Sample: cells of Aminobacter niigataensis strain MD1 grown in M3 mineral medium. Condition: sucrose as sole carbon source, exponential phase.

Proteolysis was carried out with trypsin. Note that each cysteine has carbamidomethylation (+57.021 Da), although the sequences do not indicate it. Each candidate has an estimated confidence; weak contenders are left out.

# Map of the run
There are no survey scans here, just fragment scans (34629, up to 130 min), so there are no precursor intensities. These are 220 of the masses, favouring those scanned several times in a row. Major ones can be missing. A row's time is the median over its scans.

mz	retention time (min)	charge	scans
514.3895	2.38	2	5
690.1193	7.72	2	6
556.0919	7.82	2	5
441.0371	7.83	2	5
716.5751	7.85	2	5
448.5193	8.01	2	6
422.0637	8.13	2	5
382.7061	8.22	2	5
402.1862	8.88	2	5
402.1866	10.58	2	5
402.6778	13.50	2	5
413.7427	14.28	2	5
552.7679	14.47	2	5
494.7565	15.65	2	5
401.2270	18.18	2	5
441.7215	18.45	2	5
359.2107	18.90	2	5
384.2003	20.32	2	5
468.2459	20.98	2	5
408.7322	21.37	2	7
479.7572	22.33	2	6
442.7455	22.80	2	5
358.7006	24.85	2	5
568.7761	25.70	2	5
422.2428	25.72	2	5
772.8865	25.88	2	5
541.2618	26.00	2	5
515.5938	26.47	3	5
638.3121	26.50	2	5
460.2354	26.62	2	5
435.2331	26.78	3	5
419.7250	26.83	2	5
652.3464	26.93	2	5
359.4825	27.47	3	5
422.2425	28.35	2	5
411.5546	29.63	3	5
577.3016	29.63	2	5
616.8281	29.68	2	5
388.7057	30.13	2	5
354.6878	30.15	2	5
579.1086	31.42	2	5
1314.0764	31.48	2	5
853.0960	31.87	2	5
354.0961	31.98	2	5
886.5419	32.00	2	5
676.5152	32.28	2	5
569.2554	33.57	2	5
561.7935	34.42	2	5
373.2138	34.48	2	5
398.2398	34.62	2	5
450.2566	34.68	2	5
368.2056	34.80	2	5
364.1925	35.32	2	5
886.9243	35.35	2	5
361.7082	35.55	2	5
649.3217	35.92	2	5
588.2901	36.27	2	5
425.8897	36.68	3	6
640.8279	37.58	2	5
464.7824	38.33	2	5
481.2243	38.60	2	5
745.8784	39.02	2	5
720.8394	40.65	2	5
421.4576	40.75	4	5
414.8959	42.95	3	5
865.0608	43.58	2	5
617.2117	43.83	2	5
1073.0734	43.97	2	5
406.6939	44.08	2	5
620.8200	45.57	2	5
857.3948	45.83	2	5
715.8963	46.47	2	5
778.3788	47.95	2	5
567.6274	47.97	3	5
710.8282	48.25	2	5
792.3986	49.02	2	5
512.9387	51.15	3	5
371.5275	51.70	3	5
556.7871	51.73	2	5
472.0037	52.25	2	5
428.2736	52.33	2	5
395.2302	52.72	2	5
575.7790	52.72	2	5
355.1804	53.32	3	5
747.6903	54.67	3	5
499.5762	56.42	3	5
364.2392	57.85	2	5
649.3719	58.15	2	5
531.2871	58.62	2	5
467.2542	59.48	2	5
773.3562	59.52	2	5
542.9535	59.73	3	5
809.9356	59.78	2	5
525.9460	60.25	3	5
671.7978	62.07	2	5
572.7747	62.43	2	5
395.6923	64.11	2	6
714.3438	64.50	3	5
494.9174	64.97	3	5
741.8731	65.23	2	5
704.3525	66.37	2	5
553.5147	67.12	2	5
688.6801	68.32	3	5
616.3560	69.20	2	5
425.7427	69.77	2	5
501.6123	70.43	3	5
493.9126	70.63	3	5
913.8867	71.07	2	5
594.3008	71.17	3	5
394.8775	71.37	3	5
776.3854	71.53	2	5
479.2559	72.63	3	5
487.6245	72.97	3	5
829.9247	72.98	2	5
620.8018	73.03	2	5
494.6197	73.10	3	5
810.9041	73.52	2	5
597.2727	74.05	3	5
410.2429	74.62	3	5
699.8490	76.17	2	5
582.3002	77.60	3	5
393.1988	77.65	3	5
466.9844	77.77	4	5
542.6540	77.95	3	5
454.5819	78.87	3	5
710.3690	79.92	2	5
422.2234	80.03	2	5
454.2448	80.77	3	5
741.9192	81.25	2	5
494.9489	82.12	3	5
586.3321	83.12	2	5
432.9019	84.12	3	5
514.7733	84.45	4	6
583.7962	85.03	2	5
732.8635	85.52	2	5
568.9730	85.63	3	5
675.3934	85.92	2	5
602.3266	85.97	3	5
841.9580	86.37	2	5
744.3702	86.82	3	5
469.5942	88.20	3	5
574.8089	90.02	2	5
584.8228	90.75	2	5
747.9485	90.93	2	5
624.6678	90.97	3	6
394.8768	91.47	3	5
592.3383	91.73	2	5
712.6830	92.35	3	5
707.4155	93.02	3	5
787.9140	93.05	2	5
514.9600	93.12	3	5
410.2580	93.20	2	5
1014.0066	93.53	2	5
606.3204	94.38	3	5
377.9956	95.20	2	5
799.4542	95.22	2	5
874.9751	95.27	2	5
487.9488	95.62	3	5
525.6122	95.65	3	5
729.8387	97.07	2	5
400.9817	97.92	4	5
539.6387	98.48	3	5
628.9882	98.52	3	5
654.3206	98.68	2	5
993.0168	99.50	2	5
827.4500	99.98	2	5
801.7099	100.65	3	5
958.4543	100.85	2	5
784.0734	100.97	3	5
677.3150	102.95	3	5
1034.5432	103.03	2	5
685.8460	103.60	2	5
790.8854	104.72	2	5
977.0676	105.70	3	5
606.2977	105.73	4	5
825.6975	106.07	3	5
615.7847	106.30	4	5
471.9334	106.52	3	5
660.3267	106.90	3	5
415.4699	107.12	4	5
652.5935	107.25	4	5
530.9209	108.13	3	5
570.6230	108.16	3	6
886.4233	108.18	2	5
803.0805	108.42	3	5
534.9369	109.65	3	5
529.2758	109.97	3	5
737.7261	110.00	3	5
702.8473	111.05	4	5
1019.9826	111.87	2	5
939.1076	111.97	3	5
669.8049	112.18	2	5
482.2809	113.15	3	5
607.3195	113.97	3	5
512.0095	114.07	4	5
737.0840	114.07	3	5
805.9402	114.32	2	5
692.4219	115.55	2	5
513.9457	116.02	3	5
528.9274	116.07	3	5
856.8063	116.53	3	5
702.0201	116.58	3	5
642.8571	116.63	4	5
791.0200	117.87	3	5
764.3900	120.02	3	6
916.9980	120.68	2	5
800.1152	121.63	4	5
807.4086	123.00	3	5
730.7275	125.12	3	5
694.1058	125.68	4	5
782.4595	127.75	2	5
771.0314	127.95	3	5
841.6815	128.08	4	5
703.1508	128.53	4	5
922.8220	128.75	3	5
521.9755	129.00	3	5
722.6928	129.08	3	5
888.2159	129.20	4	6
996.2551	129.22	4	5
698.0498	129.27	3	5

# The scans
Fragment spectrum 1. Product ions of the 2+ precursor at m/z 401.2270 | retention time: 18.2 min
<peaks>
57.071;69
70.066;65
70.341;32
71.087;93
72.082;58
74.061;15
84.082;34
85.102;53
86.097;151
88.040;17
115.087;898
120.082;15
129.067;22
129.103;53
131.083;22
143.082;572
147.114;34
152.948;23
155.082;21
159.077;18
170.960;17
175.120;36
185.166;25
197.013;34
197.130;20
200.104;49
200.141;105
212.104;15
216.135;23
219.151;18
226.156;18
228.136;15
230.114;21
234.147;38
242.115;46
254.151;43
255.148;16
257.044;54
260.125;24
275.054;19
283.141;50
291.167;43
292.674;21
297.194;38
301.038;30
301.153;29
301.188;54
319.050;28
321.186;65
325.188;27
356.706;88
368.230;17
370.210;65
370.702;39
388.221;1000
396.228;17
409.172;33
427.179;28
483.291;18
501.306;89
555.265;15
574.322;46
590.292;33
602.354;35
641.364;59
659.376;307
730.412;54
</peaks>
Shortlist:
  AAGTIPGSK - 99%
Interpreted peaks: 70.066 P immonium; 74.061 T immonium; 84.082 K-NH3 immonium; 86.097 L/I immonium; 115.087 a2; 129.067 internal-AG; 129.103 y1-H2O; 131.083 internal-GT-CO; 143.082 b2; 147.114 y1; 155.082 internal-PG; 159.077 internal-GT; 200.104 b3; 212.104 internal-AGT-H2O; 216.135 y2-H2O; 230.114 internal-AGT; 234.147 y2; 242.115 internal-PGS; 283.141 b4-H2O; 291.167 y3; 292.674 y6-H2O++; 301.153 b4; 321.186 y7-H2O++; 356.706 y8-H2O++; 370.210 y4-H2O; 388.221 y4; 396.228 b5-H2O; 483.291 y5-H2O; 501.306 y5; 602.354 y6; 641.364 y7-H2O; 659.376 y7; 730.412 y8

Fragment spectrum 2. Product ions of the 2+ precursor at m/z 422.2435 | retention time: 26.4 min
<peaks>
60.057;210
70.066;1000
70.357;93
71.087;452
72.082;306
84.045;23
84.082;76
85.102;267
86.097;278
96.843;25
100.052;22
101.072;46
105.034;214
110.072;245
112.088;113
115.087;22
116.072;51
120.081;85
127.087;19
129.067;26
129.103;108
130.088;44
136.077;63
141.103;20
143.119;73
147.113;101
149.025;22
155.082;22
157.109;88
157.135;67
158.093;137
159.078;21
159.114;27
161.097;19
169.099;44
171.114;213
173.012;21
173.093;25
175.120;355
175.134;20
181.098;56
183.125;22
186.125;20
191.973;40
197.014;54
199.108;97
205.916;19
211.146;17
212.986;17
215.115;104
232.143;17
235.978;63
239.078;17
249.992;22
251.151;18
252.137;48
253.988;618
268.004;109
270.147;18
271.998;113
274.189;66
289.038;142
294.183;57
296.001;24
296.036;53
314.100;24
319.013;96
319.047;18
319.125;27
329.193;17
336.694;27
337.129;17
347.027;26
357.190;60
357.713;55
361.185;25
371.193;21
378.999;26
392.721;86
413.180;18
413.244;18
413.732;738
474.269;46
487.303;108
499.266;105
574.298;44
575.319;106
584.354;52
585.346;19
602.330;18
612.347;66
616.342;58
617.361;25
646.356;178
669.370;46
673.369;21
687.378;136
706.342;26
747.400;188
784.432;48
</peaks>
Shortlist:
  RAEAALGR - 99%
Interpreted peaks: 84.045 E-H2O immonium; 86.097 L/I immonium; 112.088 R-NH3 immonium; 157.109 y1-H2O; 158.093 y1-NH3; 175.120 y1; 215.115 y2-NH3; 232.143 y2; 329.193 a3; 357.190 b3; 413.244 precursor-H2O++; 413.732 precursor-NH3++; 487.303 y5; 499.266 b5; 584.354 a6; 612.347 b6; 616.342 y6; 669.370 b7; 687.378 y7

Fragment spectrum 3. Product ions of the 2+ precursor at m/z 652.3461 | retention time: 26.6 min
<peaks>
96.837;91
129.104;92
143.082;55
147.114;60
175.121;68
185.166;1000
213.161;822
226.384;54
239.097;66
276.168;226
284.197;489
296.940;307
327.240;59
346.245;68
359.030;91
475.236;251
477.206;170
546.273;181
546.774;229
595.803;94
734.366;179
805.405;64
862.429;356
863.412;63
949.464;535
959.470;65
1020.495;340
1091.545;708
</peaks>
Shortlist:
  IVAASGASDADKAK - 99%
Interpreted peaks: 129.104 y1-H2O; 143.082 internal-AA; 147.114 y1; 185.166 a2; 213.161 b2; 284.197 b3; 346.245 y3; 475.236 y10++; 546.273 y12++; 546.774 y12++ M+1; 595.803 y13++; 734.366 y7; 805.405 y8; 862.429 y9; 949.464 y10; 1020.495 y11; 1091.545 y12

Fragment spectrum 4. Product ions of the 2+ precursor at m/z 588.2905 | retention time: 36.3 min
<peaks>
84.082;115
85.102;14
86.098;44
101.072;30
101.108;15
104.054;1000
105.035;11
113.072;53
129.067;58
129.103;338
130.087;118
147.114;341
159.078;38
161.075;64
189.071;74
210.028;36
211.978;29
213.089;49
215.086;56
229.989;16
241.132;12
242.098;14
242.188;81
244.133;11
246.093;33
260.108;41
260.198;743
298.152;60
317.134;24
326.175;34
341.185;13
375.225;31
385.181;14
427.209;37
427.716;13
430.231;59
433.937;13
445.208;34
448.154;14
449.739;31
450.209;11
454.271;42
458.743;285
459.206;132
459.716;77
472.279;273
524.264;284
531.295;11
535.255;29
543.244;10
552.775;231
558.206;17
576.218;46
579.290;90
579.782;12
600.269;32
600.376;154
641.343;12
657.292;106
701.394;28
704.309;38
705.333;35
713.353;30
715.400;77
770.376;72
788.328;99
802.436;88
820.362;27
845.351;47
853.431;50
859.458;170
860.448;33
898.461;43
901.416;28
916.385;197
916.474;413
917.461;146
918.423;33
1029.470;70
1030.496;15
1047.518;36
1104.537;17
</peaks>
Shortlist:
  AGMGGSDKPDLK - 99%
Interpreted peaks: 84.082 K-NH3 immonium; 86.098 L/I immonium; 101.072 a2; 101.108 K immonium; 104.054 M immonium; 129.067 b2; 129.103 y1-H2O; 130.087 y1-NH3; 147.114 y1; 161.075 internal-GM-CO; 189.071 internal-GM; 213.089 internal-PD; 242.098 b3-H2O; 242.188 y2-H2O; 244.133 internal-DK; 246.093 internal-GMG; 260.108 b3; 260.198 y2; 326.175 internal-PDL; 341.185 internal-DKP; 375.225 y3; 430.231 y8++; 449.739 y9-H2O++; 454.271 y4-H2O; 458.743 y9++; 472.279 y4; 524.264 y10++; 552.775 y11++; 558.206 b7-H2O; 576.218 b7; 579.290 precursor-H2O++; 579.782 precursor-NH3++; 600.376 y5; 704.309 b8; 715.400 y6; 802.436 y7; 859.458 y8; 898.461 y9-H2O; 916.385 b10; 916.474 y9; 1029.470 b11; 1030.496 y10-NH3; 1047.518 y10; 1104.537 y11

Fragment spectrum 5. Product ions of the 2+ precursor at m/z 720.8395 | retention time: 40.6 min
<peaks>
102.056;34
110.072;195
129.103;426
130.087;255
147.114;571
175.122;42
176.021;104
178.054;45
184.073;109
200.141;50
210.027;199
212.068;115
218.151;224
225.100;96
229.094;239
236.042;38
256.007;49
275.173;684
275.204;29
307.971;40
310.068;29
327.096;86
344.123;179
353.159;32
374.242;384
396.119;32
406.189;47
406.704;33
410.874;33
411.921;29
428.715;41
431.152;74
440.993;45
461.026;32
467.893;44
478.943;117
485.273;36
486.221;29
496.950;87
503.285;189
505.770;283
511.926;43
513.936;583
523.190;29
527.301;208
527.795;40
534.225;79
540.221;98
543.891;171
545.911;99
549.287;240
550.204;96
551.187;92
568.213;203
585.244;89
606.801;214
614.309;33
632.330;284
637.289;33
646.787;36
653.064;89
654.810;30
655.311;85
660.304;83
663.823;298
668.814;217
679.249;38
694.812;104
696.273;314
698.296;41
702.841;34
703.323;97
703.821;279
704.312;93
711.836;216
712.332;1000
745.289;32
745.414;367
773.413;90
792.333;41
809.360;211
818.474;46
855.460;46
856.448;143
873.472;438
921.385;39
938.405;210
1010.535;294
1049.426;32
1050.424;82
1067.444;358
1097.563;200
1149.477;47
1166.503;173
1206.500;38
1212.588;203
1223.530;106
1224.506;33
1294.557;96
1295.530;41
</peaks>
Shortlist:
  NNDSHQIEEVGAK - 99%
Interpreted peaks: 102.056 E immonium; 110.072 H immonium; 129.103 y1-H2O; 130.087 y1-NH3; 147.114 y1; 200.141 y2-H2O; 212.068 b2-NH3; 218.151 y2; 225.100 internal-SH; 229.094 b2; 275.173 y3; 327.096 b3-NH3; 344.123 b3; 353.159 internal-SHQ; 374.242 y4; 431.152 b4; 485.273 y5-H2O; 503.285 y5; 505.770 y9++; 534.225 b9++; 540.221 a5; 549.287 y10++; 550.204 b5-H2O; 551.187 b5-NH3; 568.213 b5; 606.801 y11++; 632.330 y6; 654.810 y12-H2O++; 655.311 y12-NH3++; 663.823 y12++; 679.249 b6-NH3; 696.273 b6; 711.836 precursor-H2O++; 712.332 precursor-NH3++; 745.414 y7; 792.333 b7-NH3; 809.360 b7; 855.460 y8-H2O; 856.448 y8-NH3; 873.472 y8; 921.385 b8-NH3; 938.405 b8; 1010.535 y9; 1049.426 b9-H2O; 1050.424 b9-NH3; 1067.444 b9; 1097.563 y10; 1149.477 b10-NH3; 1166.503 b10; 1206.500 b11-NH3; 1212.588 y11; 1223.530 b11

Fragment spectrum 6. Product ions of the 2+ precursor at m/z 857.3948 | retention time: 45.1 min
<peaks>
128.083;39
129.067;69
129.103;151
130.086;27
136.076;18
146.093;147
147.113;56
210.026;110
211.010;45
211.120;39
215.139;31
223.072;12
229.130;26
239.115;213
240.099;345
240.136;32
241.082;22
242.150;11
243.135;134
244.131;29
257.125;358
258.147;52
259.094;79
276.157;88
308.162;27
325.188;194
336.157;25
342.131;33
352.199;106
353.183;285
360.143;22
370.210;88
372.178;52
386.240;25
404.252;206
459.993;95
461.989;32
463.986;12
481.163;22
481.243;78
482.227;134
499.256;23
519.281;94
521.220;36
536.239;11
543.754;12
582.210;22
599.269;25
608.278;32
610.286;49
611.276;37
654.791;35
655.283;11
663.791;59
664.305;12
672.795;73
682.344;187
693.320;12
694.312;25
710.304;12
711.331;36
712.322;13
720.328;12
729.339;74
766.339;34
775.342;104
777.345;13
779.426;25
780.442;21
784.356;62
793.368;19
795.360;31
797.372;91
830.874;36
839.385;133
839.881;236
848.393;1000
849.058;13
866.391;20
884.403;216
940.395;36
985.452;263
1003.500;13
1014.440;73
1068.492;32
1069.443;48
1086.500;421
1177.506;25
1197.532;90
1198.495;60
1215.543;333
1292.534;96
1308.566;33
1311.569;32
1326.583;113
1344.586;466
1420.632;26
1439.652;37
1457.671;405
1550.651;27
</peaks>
Shortlist:
  QQIEETTSDYDKEK - 99%
Interpreted peaks: 129.103 y1-H2O; 130.086 y1-NH3; 136.076 Y immonium; 147.113 y1; 215.139 internal-IE-CO; 229.130 a2; 239.115 b2-H2O; 240.099 b2-NH3; 241.082 internal-EE-H2O; 242.150 internal-QI; 243.135 internal-IE; 244.131 internal-DK; 257.125 b2; 258.147 y2-H2O; 259.094 internal-EE; 276.157 y2; 342.131 internal-EET-H2O; 352.199 b3-H2O; 353.183 b3-NH3; 360.143 internal-EET; 370.210 b3; 372.178 internal-IEE; 386.240 y3-H2O; 404.252 y3; 481.243 b4-H2O; 482.227 b4-NH3; 499.256 b4; 519.281 y4; 536.239 internal-YDKE; 543.754 y9++; 599.269 y10-H2O++; 608.278 y10++; 610.286 b5-H2O; 611.276 b5-NH3; 663.791 y11-H2O++; 672.795 y11++; 682.344 y5; 711.331 b6-H2O; 712.322 b6-NH3; 720.328 y12-H2O++; 729.339 b6; 775.342 b13-H2O++; 793.368 y13++; 797.372 y6; 848.393 precursor-H2O++; 866.391 y7-H2O; 884.403 y7; 985.452 y8; 1014.440 b9-H2O; 1068.492 y9-H2O; 1086.500 y9; 1177.506 b10-H2O; 1197.532 y10-H2O; 1215.543 y10; 1292.534 b11-H2O; 1326.583 y11-H2O; 1344.586 y11; 1420.632 b12-H2O; 1439.652 y12-H2O; 1457.671 y12; 1550.651 b13-NH3

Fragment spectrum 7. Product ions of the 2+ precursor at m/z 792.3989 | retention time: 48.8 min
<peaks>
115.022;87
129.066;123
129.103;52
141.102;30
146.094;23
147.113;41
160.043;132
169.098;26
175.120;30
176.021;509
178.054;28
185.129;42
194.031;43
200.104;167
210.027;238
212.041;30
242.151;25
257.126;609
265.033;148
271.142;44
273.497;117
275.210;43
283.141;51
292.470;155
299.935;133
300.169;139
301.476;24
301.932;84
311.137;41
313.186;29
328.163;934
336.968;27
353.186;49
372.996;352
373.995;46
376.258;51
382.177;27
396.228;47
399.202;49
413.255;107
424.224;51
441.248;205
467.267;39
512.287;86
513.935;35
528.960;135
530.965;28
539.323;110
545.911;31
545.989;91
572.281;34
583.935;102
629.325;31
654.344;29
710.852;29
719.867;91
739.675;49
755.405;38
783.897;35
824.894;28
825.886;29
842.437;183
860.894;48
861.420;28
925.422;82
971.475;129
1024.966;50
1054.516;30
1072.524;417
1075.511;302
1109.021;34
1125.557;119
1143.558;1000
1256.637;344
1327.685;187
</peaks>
Shortlist:
  GAQAIATESTDYTKK - 99%
Interpreted peaks: 129.066 b2; 129.103 y1-H2O; 147.113 y1; 185.129 internal-AI; 200.104 internal-AQ; 257.126 b3; 271.142 internal-AQA; 275.210 y2; 300.169 a4; 311.137 b4-NH3; 328.163 b4; 376.258 y3; 413.255 a5; 424.224 b5-NH3; 441.248 b5; 512.287 b6; 539.323 y4; 572.281 y10++; 654.344 y5; 719.867 y13-NH3++; 755.405 y6; 783.897 precursor-NH3++; 842.437 y7; 971.475 y8; 1054.516 y9-H2O; 1072.524 y9; 1125.557 y10-H2O; 1143.558 y10; 1256.637 y11; 1327.685 y12

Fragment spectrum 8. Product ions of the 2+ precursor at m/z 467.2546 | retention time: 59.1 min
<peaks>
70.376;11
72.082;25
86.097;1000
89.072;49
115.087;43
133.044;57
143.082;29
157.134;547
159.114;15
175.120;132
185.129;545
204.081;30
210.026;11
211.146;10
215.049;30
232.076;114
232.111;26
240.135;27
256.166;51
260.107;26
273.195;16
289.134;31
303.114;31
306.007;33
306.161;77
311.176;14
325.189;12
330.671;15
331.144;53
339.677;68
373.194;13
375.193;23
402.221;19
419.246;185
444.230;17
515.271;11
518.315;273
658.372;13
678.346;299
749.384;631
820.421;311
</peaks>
Shortlist:
  LAACVIMR - 99%
Interpreted peaks: 72.082 V immonium; 86.097 L/I immonium; 115.087 internal-AA-CO; 133.044 C(cam) immonium; 143.082 internal-AA; 157.134 a2; 175.120 y1; 185.129 b2; 204.081 internal-AC-CO; 232.076 internal-AC; 232.111 internal-CV-CO; 256.166 b3; 260.107 internal-CV; 289.134 y2-NH3; 303.114 internal-AAC; 306.161 y2; 331.144 internal-ACV; 339.677 y5++; 373.194 internal-CVI; 375.193 y6++; 402.221 y3-NH3; 419.246 y3; 444.230 internal-ACVI; 515.271 b5; 518.315 y4; 678.346 y5; 749.384 y6; 820.421 y7

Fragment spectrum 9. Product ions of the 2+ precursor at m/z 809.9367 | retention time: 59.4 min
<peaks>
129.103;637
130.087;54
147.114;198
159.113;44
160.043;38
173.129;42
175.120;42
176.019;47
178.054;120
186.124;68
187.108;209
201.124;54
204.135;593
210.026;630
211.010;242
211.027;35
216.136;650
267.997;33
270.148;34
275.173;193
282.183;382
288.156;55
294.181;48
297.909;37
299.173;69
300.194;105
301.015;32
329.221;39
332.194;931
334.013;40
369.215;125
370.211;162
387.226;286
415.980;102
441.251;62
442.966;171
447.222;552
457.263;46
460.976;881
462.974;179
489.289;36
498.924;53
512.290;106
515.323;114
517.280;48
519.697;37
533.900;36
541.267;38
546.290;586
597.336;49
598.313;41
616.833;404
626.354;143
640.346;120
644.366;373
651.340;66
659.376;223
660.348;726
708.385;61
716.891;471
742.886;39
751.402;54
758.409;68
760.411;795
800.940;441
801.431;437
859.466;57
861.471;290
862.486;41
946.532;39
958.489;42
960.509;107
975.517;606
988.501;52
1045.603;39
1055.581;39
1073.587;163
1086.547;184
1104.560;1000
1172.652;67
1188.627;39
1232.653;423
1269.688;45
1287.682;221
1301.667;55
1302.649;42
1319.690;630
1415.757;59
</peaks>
Shortlist:
  VSISKENTTIVDGAGK - 99%
Interpreted peaks: 129.103 y1-H2O; 130.087 y1-NH3; 147.114 y1; 159.113 a2; 173.129 internal-SI-CO; 186.124 y2-H2O; 187.108 b2; 201.124 internal-SI; 204.135 y2; 216.136 internal-SK; 270.148 internal-SIS-H2O; 275.173 y3; 282.183 b3-H2O; 288.156 internal-SIS; 300.194 b3; 329.221 internal-ISK; 332.194 y4; 369.215 b4-H2O; 387.226 b4; 447.222 y5; 515.323 b5; 546.290 y6; 616.833 y12++; 626.354 b6-H2O; 644.366 b6; 651.340 y13-H2O++; 659.376 y7; 660.348 y13++; 708.385 b14++; 716.891 y14++; 751.402 y15-H2O++; 758.409 b7; 800.940 precursor-H2O++; 801.431 precursor-NH3++; 859.466 b8; 861.471 y9; 958.489 y10-NH3; 960.509 b9; 975.517 y10; 1055.581 b10-H2O; 1073.587 b10; 1086.547 y11-H2O; 1104.560 y11; 1172.652 b11; 1232.653 y12; 1269.688 b12-H2O; 1287.682 b12; 1301.667 y13-H2O; 1302.649 y13-NH3; 1319.690 y13; 1415.757 b14

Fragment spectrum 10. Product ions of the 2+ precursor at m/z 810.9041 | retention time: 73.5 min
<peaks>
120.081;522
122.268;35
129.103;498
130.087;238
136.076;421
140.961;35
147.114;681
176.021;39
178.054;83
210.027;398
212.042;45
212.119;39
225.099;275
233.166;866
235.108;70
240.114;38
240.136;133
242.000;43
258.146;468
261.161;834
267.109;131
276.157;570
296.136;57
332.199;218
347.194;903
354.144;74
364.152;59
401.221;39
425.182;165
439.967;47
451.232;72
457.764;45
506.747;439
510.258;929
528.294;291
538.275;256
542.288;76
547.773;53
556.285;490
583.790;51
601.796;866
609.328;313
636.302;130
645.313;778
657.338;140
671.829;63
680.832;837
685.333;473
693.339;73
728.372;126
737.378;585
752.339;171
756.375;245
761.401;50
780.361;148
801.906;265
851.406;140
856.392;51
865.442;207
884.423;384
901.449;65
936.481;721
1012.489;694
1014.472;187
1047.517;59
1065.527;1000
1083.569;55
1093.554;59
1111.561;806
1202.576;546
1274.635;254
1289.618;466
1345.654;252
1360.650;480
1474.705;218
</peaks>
Shortlist:
  FLASHEAQQVYAEK - 99%
Interpreted peaks: 120.081 F immonium; 129.103 y1-H2O; 130.087 y1-NH3; 136.076 Y immonium; 147.114 y1; 225.099 internal-SH; 233.166 a2; 235.108 internal-YA; 258.146 y2-H2O; 261.161 b2; 267.109 internal-HE; 276.157 y2; 296.136 internal-ASH; 332.199 b3; 347.194 y3; 354.144 internal-SHE; 364.152 internal-YAE; 401.221 b4-H2O; 425.182 internal-ASHE; 506.747 b9++; 510.258 y4; 528.294 a5; 538.275 b5-H2O; 547.773 b10-NH3++; 556.285 b5; 601.796 y10++; 609.328 y5; 636.302 y11-H2O++; 645.313 y11++; 657.338 a6; 671.829 y12-H2O++; 680.832 y12++; 685.333 b6; 728.372 y13-H2O++; 756.375 b7; 801.906 precursor-H2O++; 865.442 y7; 884.423 b8; 936.481 y8; 1012.489 b9; 1047.517 y9-H2O; 1065.527 y9; 1083.569 a10; 1093.554 b10-H2O; 1111.561 b10; 1202.576 y10; 1289.618 y11; 1345.654 b12; 1360.650 y12; 1474.705 b13

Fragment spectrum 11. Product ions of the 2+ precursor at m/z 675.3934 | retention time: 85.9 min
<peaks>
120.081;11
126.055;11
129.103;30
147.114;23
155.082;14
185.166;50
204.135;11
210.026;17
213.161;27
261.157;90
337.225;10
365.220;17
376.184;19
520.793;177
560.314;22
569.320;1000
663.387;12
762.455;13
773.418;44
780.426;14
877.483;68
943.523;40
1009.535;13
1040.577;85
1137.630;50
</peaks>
Shortlist:
  LVPPGIGLQVDGGK - 99%
Interpreted peaks: 129.103 y1-H2O; 147.114 y1; 155.082 internal-PG; 185.166 a2; 204.135 y2; 213.161 b2; 261.157 y3; 365.220 internal-PPGI; 376.184 y4; 520.793 y11++; 560.314 y12-H2O++; 569.320 y12++; 773.418 y8; 943.523 y10; 1040.577 y11; 1137.630 y12

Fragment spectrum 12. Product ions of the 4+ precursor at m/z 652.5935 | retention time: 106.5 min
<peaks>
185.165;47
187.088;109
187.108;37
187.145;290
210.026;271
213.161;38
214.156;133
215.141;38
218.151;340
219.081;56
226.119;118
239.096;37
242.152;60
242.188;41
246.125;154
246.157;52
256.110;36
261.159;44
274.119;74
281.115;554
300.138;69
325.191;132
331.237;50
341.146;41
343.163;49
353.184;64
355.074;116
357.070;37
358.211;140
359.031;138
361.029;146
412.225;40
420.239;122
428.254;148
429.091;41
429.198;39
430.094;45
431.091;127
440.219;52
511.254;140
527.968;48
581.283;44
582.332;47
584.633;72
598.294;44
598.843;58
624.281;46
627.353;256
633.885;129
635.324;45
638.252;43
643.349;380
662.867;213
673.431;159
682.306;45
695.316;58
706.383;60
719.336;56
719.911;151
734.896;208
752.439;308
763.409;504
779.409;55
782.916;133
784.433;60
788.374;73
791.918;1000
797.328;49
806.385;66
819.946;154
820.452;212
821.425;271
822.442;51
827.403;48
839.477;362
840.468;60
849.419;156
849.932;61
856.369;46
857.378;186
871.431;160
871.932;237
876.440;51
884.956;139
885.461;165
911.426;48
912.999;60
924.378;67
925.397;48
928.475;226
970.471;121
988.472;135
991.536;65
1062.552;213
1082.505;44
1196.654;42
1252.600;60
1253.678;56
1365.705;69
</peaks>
Shortlist:
  LKADPGAVSWGGGSAGGTDHITAGLIAK - 99%
Interpreted peaks: 218.151 y2; 226.119 internal-PGA; 242.152 internal-AGL; 242.188 b2; 325.191 internal-PGAV; 331.237 y3; 341.146 internal-ADPG; 412.225 internal-KADP; 420.239 b9++; 428.254 b4; 582.332 b6; 598.843 y12++; 627.353 y13++; 662.867 y14++; 673.431 y7; 706.383 y15++; 734.896 y16++; 752.439 b8; 763.409 y17++; 782.916 y18-H2O++; 791.918 y18++; 822.442 b9-NH3; 839.477 b9; 876.440 y19-NH3++; 884.956 y19++; 885.461 y19++ M+1; 911.426 b20++; 928.475 y20++; 1196.654 y12; 1253.678 y13

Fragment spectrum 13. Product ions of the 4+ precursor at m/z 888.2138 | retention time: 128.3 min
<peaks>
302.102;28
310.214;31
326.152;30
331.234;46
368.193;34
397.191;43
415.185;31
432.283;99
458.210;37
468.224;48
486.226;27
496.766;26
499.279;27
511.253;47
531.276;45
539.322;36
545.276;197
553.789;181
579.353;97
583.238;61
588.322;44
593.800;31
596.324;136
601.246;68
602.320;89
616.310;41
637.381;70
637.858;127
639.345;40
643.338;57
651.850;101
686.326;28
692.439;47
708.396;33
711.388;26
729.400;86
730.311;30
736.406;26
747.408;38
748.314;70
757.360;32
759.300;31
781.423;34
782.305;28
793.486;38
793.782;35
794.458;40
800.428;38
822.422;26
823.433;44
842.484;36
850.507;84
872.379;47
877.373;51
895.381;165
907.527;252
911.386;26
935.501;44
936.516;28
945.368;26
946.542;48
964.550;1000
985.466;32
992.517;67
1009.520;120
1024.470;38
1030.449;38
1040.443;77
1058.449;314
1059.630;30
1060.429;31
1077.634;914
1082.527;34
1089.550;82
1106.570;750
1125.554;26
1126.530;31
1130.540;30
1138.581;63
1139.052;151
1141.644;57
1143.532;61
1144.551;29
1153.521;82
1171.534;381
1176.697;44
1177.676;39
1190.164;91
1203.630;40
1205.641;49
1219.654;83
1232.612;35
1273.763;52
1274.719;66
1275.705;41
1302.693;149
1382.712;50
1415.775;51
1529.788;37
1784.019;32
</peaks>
Shortlist:
  LGEDADFFYLPPMAAKPELGNPVLGGGTLFTIAK - 99%
Interpreted peaks: 302.102 internal-GED; 310.214 internal-PVL; 326.152 internal-PPM; 331.234 y3; 368.193 internal-GNPV; 397.191 internal-PPMA; 415.185 b4; 432.283 y4; 458.210 internal-FFY; 486.226 b5; 511.253 internal-PELGN; 539.322 y11++; 579.353 y5; 583.238 b6-H2O; 596.324 internal-PPMAAK; 601.246 b6; 637.381 y13++; 692.439 y6; 730.311 b7-H2O; 748.314 b7; 793.486 y7; 793.782 y24+++; 850.507 y8; 877.373 b8-H2O; 895.381 b8; 907.527 y9; 946.542 y10-H2O; 964.550 y10; 1030.449 a9; 1040.443 b9-H2O; 1058.449 b9; 1059.630 y11-H2O; 1077.634 y11; 1130.540 b21-NH3++; 1139.052 b21++; 1141.644 y23++; 1153.521 b10-H2O; 1171.534 b10; 1176.697 y12; 1190.164 y24++; 1273.763 y13; 1784.019 y18

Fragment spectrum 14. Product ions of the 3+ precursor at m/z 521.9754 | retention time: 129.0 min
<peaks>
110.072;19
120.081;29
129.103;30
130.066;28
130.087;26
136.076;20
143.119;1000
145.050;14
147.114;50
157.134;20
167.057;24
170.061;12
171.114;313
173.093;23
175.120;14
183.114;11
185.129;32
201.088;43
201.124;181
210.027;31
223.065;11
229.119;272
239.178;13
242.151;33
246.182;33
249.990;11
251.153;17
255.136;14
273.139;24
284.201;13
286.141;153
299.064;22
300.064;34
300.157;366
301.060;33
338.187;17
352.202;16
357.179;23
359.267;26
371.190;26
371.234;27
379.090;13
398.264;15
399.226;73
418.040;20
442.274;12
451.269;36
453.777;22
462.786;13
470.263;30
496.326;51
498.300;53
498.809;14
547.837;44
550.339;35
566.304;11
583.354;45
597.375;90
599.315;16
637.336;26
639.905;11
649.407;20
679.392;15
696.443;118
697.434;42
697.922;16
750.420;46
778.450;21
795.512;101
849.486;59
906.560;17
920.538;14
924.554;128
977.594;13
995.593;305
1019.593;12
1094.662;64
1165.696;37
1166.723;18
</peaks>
Shortlist:
  GIDLAVAEVVTHLVK - 99%
Interpreted peaks: 110.072 H immonium; 129.103 y1-H2O; 130.087 y1-NH3; 143.119 a2; 147.114 y1; 157.134 internal-LA-CO; 171.114 b2; 173.093 internal-AE-CO; 183.114 internal-VT-H2O; 185.129 internal-LA; 201.088 internal-AE; 201.124 internal-VT; 229.119 internal-ID; 242.151 internal-AVA; 246.182 y2; 251.153 internal-HL; 284.201 internal-LAV; 286.141 b3; 300.157 internal-DLA; 352.202 internal-THL; 359.267 y3; 371.234 a4; 398.264 y7++; 399.226 b4; 451.269 internal-VTHL; 453.777 y8-H2O++; 462.786 y8++; 470.263 b5; 496.326 y4; 498.300 y9++; 547.837 y10++; 583.354 y11++; 597.375 y5; 696.443 y6; 795.512 y7; 924.554 y8; 995.593 y9; 1094.662 y10; 1165.696 y11

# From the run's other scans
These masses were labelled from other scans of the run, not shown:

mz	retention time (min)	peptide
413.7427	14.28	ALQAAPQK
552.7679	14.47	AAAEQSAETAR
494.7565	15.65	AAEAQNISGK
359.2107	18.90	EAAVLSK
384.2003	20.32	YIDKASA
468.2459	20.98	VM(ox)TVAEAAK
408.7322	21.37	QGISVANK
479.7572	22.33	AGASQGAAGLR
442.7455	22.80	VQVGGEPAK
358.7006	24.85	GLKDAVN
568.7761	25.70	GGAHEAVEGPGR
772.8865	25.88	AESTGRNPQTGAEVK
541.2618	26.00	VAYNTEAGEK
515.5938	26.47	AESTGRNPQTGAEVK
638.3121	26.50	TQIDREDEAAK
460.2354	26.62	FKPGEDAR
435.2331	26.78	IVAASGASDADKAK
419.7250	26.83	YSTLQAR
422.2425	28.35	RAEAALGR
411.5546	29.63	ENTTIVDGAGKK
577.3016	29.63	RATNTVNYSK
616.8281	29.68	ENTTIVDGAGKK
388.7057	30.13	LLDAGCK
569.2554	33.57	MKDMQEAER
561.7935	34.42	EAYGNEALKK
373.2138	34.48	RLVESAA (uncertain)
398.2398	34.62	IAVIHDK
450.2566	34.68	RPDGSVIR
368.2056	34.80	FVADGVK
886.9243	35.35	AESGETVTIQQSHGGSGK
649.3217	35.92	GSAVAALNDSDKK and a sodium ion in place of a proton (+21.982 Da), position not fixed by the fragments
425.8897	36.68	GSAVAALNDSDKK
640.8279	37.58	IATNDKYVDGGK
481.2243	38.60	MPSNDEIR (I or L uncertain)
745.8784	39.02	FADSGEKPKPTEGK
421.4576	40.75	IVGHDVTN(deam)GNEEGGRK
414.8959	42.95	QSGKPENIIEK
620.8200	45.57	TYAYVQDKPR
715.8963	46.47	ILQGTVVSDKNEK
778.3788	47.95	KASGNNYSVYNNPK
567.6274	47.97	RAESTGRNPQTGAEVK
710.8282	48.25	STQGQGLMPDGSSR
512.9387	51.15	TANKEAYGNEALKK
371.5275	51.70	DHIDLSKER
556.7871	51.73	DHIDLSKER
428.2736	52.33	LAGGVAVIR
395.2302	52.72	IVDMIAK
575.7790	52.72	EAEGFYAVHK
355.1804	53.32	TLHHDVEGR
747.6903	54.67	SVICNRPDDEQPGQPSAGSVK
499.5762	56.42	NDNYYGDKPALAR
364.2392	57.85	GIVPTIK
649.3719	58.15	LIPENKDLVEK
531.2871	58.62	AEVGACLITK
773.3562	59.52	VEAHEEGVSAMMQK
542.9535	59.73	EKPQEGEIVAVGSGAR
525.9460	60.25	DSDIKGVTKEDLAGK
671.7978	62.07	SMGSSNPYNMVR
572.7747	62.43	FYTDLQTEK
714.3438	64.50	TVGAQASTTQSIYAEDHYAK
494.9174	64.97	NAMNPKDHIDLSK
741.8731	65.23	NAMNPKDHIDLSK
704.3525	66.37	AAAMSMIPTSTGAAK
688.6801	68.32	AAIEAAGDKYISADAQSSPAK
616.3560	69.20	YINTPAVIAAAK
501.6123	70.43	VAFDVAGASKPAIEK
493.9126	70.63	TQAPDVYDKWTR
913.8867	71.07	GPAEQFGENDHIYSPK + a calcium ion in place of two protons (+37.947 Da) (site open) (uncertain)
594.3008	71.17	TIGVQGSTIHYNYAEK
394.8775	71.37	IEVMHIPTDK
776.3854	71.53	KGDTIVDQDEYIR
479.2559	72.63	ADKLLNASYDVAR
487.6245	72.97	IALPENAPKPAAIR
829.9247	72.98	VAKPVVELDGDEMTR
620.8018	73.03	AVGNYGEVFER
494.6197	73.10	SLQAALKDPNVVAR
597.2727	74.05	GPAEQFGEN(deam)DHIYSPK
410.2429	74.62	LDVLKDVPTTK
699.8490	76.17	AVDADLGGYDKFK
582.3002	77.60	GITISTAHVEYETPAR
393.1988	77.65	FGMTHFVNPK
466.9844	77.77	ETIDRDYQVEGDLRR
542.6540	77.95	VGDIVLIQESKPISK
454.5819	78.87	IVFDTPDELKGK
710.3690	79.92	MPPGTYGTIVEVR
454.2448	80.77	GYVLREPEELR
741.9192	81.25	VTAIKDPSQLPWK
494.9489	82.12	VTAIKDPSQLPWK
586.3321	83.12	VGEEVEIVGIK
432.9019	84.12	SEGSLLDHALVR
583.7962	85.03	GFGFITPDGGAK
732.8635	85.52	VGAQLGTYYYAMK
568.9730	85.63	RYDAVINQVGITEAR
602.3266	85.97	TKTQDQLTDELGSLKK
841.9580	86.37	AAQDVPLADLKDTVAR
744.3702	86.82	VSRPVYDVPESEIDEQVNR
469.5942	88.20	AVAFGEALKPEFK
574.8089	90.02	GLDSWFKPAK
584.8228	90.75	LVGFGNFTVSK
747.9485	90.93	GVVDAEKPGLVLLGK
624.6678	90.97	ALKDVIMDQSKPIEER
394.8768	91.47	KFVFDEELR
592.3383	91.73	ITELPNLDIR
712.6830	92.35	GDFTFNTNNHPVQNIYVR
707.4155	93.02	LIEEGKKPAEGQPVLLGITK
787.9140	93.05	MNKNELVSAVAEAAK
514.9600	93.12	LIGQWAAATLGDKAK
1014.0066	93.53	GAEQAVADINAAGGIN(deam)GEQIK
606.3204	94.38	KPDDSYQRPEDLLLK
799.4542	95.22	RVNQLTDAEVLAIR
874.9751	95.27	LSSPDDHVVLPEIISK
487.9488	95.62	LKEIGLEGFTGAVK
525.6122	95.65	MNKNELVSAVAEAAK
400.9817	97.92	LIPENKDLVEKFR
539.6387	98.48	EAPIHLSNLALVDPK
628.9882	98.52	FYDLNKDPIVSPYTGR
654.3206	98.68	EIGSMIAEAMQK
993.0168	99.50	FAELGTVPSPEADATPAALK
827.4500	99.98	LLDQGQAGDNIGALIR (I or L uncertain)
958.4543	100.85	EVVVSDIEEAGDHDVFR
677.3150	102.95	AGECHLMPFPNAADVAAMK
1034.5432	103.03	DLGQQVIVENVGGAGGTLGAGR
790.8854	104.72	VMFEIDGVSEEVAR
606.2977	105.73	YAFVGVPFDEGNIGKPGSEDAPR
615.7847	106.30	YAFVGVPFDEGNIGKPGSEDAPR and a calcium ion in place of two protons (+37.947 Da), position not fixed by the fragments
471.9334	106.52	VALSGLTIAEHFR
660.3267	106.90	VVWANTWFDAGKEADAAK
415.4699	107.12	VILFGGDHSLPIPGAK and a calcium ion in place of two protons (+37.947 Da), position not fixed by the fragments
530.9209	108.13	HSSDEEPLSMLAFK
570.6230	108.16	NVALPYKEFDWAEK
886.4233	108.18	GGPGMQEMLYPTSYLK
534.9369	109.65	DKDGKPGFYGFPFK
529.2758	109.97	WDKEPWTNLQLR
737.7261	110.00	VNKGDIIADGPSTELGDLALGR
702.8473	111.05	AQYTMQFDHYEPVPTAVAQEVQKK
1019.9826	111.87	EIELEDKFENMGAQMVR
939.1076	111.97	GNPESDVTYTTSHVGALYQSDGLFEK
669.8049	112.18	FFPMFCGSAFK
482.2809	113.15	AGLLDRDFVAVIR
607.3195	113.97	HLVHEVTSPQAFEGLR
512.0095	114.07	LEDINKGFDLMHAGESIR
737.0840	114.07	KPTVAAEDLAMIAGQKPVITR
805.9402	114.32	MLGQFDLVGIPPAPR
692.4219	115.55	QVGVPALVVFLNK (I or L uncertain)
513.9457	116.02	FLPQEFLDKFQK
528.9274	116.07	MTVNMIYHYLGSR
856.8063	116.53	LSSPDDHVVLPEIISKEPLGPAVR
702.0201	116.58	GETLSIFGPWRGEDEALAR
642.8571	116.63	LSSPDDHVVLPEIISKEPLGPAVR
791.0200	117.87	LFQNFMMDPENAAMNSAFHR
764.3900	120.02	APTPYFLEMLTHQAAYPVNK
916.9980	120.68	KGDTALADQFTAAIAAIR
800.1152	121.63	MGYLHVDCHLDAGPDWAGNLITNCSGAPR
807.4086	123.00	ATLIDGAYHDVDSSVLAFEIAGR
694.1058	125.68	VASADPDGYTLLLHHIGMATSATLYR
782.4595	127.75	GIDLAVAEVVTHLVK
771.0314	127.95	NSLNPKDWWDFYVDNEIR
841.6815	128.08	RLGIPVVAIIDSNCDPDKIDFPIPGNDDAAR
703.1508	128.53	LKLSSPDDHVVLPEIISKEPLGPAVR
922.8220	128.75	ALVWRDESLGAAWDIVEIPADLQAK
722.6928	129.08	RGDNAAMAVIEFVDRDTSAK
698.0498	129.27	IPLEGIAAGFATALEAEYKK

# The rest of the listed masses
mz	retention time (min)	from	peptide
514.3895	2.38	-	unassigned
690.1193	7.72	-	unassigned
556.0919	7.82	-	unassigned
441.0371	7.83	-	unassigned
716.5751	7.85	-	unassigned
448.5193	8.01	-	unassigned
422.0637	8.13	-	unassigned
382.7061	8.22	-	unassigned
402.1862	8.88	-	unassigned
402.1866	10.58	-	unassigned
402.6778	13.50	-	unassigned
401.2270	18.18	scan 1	AAGTIPGSK
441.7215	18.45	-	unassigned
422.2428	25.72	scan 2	RAEAALGR
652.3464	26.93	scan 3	IVAASGASDADKAK
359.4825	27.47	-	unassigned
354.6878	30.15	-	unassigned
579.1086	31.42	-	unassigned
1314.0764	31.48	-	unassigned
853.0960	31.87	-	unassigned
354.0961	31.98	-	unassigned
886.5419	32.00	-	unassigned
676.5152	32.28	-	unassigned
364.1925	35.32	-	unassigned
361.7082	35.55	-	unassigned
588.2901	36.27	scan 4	AGMGGSDKPDLK
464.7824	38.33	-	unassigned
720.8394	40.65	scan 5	NNDSHQIEEVGAK
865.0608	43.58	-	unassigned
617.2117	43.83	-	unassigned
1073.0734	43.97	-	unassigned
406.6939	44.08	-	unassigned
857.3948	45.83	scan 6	QQIEETTSDYDKEK
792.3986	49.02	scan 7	GAQAIATESTDYTKK
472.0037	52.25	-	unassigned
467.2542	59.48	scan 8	LAACVIMR
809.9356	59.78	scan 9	VSISKENTTIVDGAGK
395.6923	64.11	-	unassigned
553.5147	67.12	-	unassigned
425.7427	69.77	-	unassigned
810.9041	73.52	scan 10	FLASHEAQQVYAEK
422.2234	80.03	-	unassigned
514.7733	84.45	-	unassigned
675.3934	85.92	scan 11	LVPPGIGLQVDGGK
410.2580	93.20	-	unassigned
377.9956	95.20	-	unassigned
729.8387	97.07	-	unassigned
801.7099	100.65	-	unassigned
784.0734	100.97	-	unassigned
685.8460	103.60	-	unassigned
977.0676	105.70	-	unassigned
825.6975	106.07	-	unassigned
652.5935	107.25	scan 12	LKADPGAVSWGGGSAGGTDHITAGLIAK
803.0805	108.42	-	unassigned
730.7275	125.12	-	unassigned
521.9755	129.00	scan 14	GIDLAVAEVVTHLVK
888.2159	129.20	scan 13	LGEDADFFYLPPMAAKPELGNPVLGGGTLFTIAK
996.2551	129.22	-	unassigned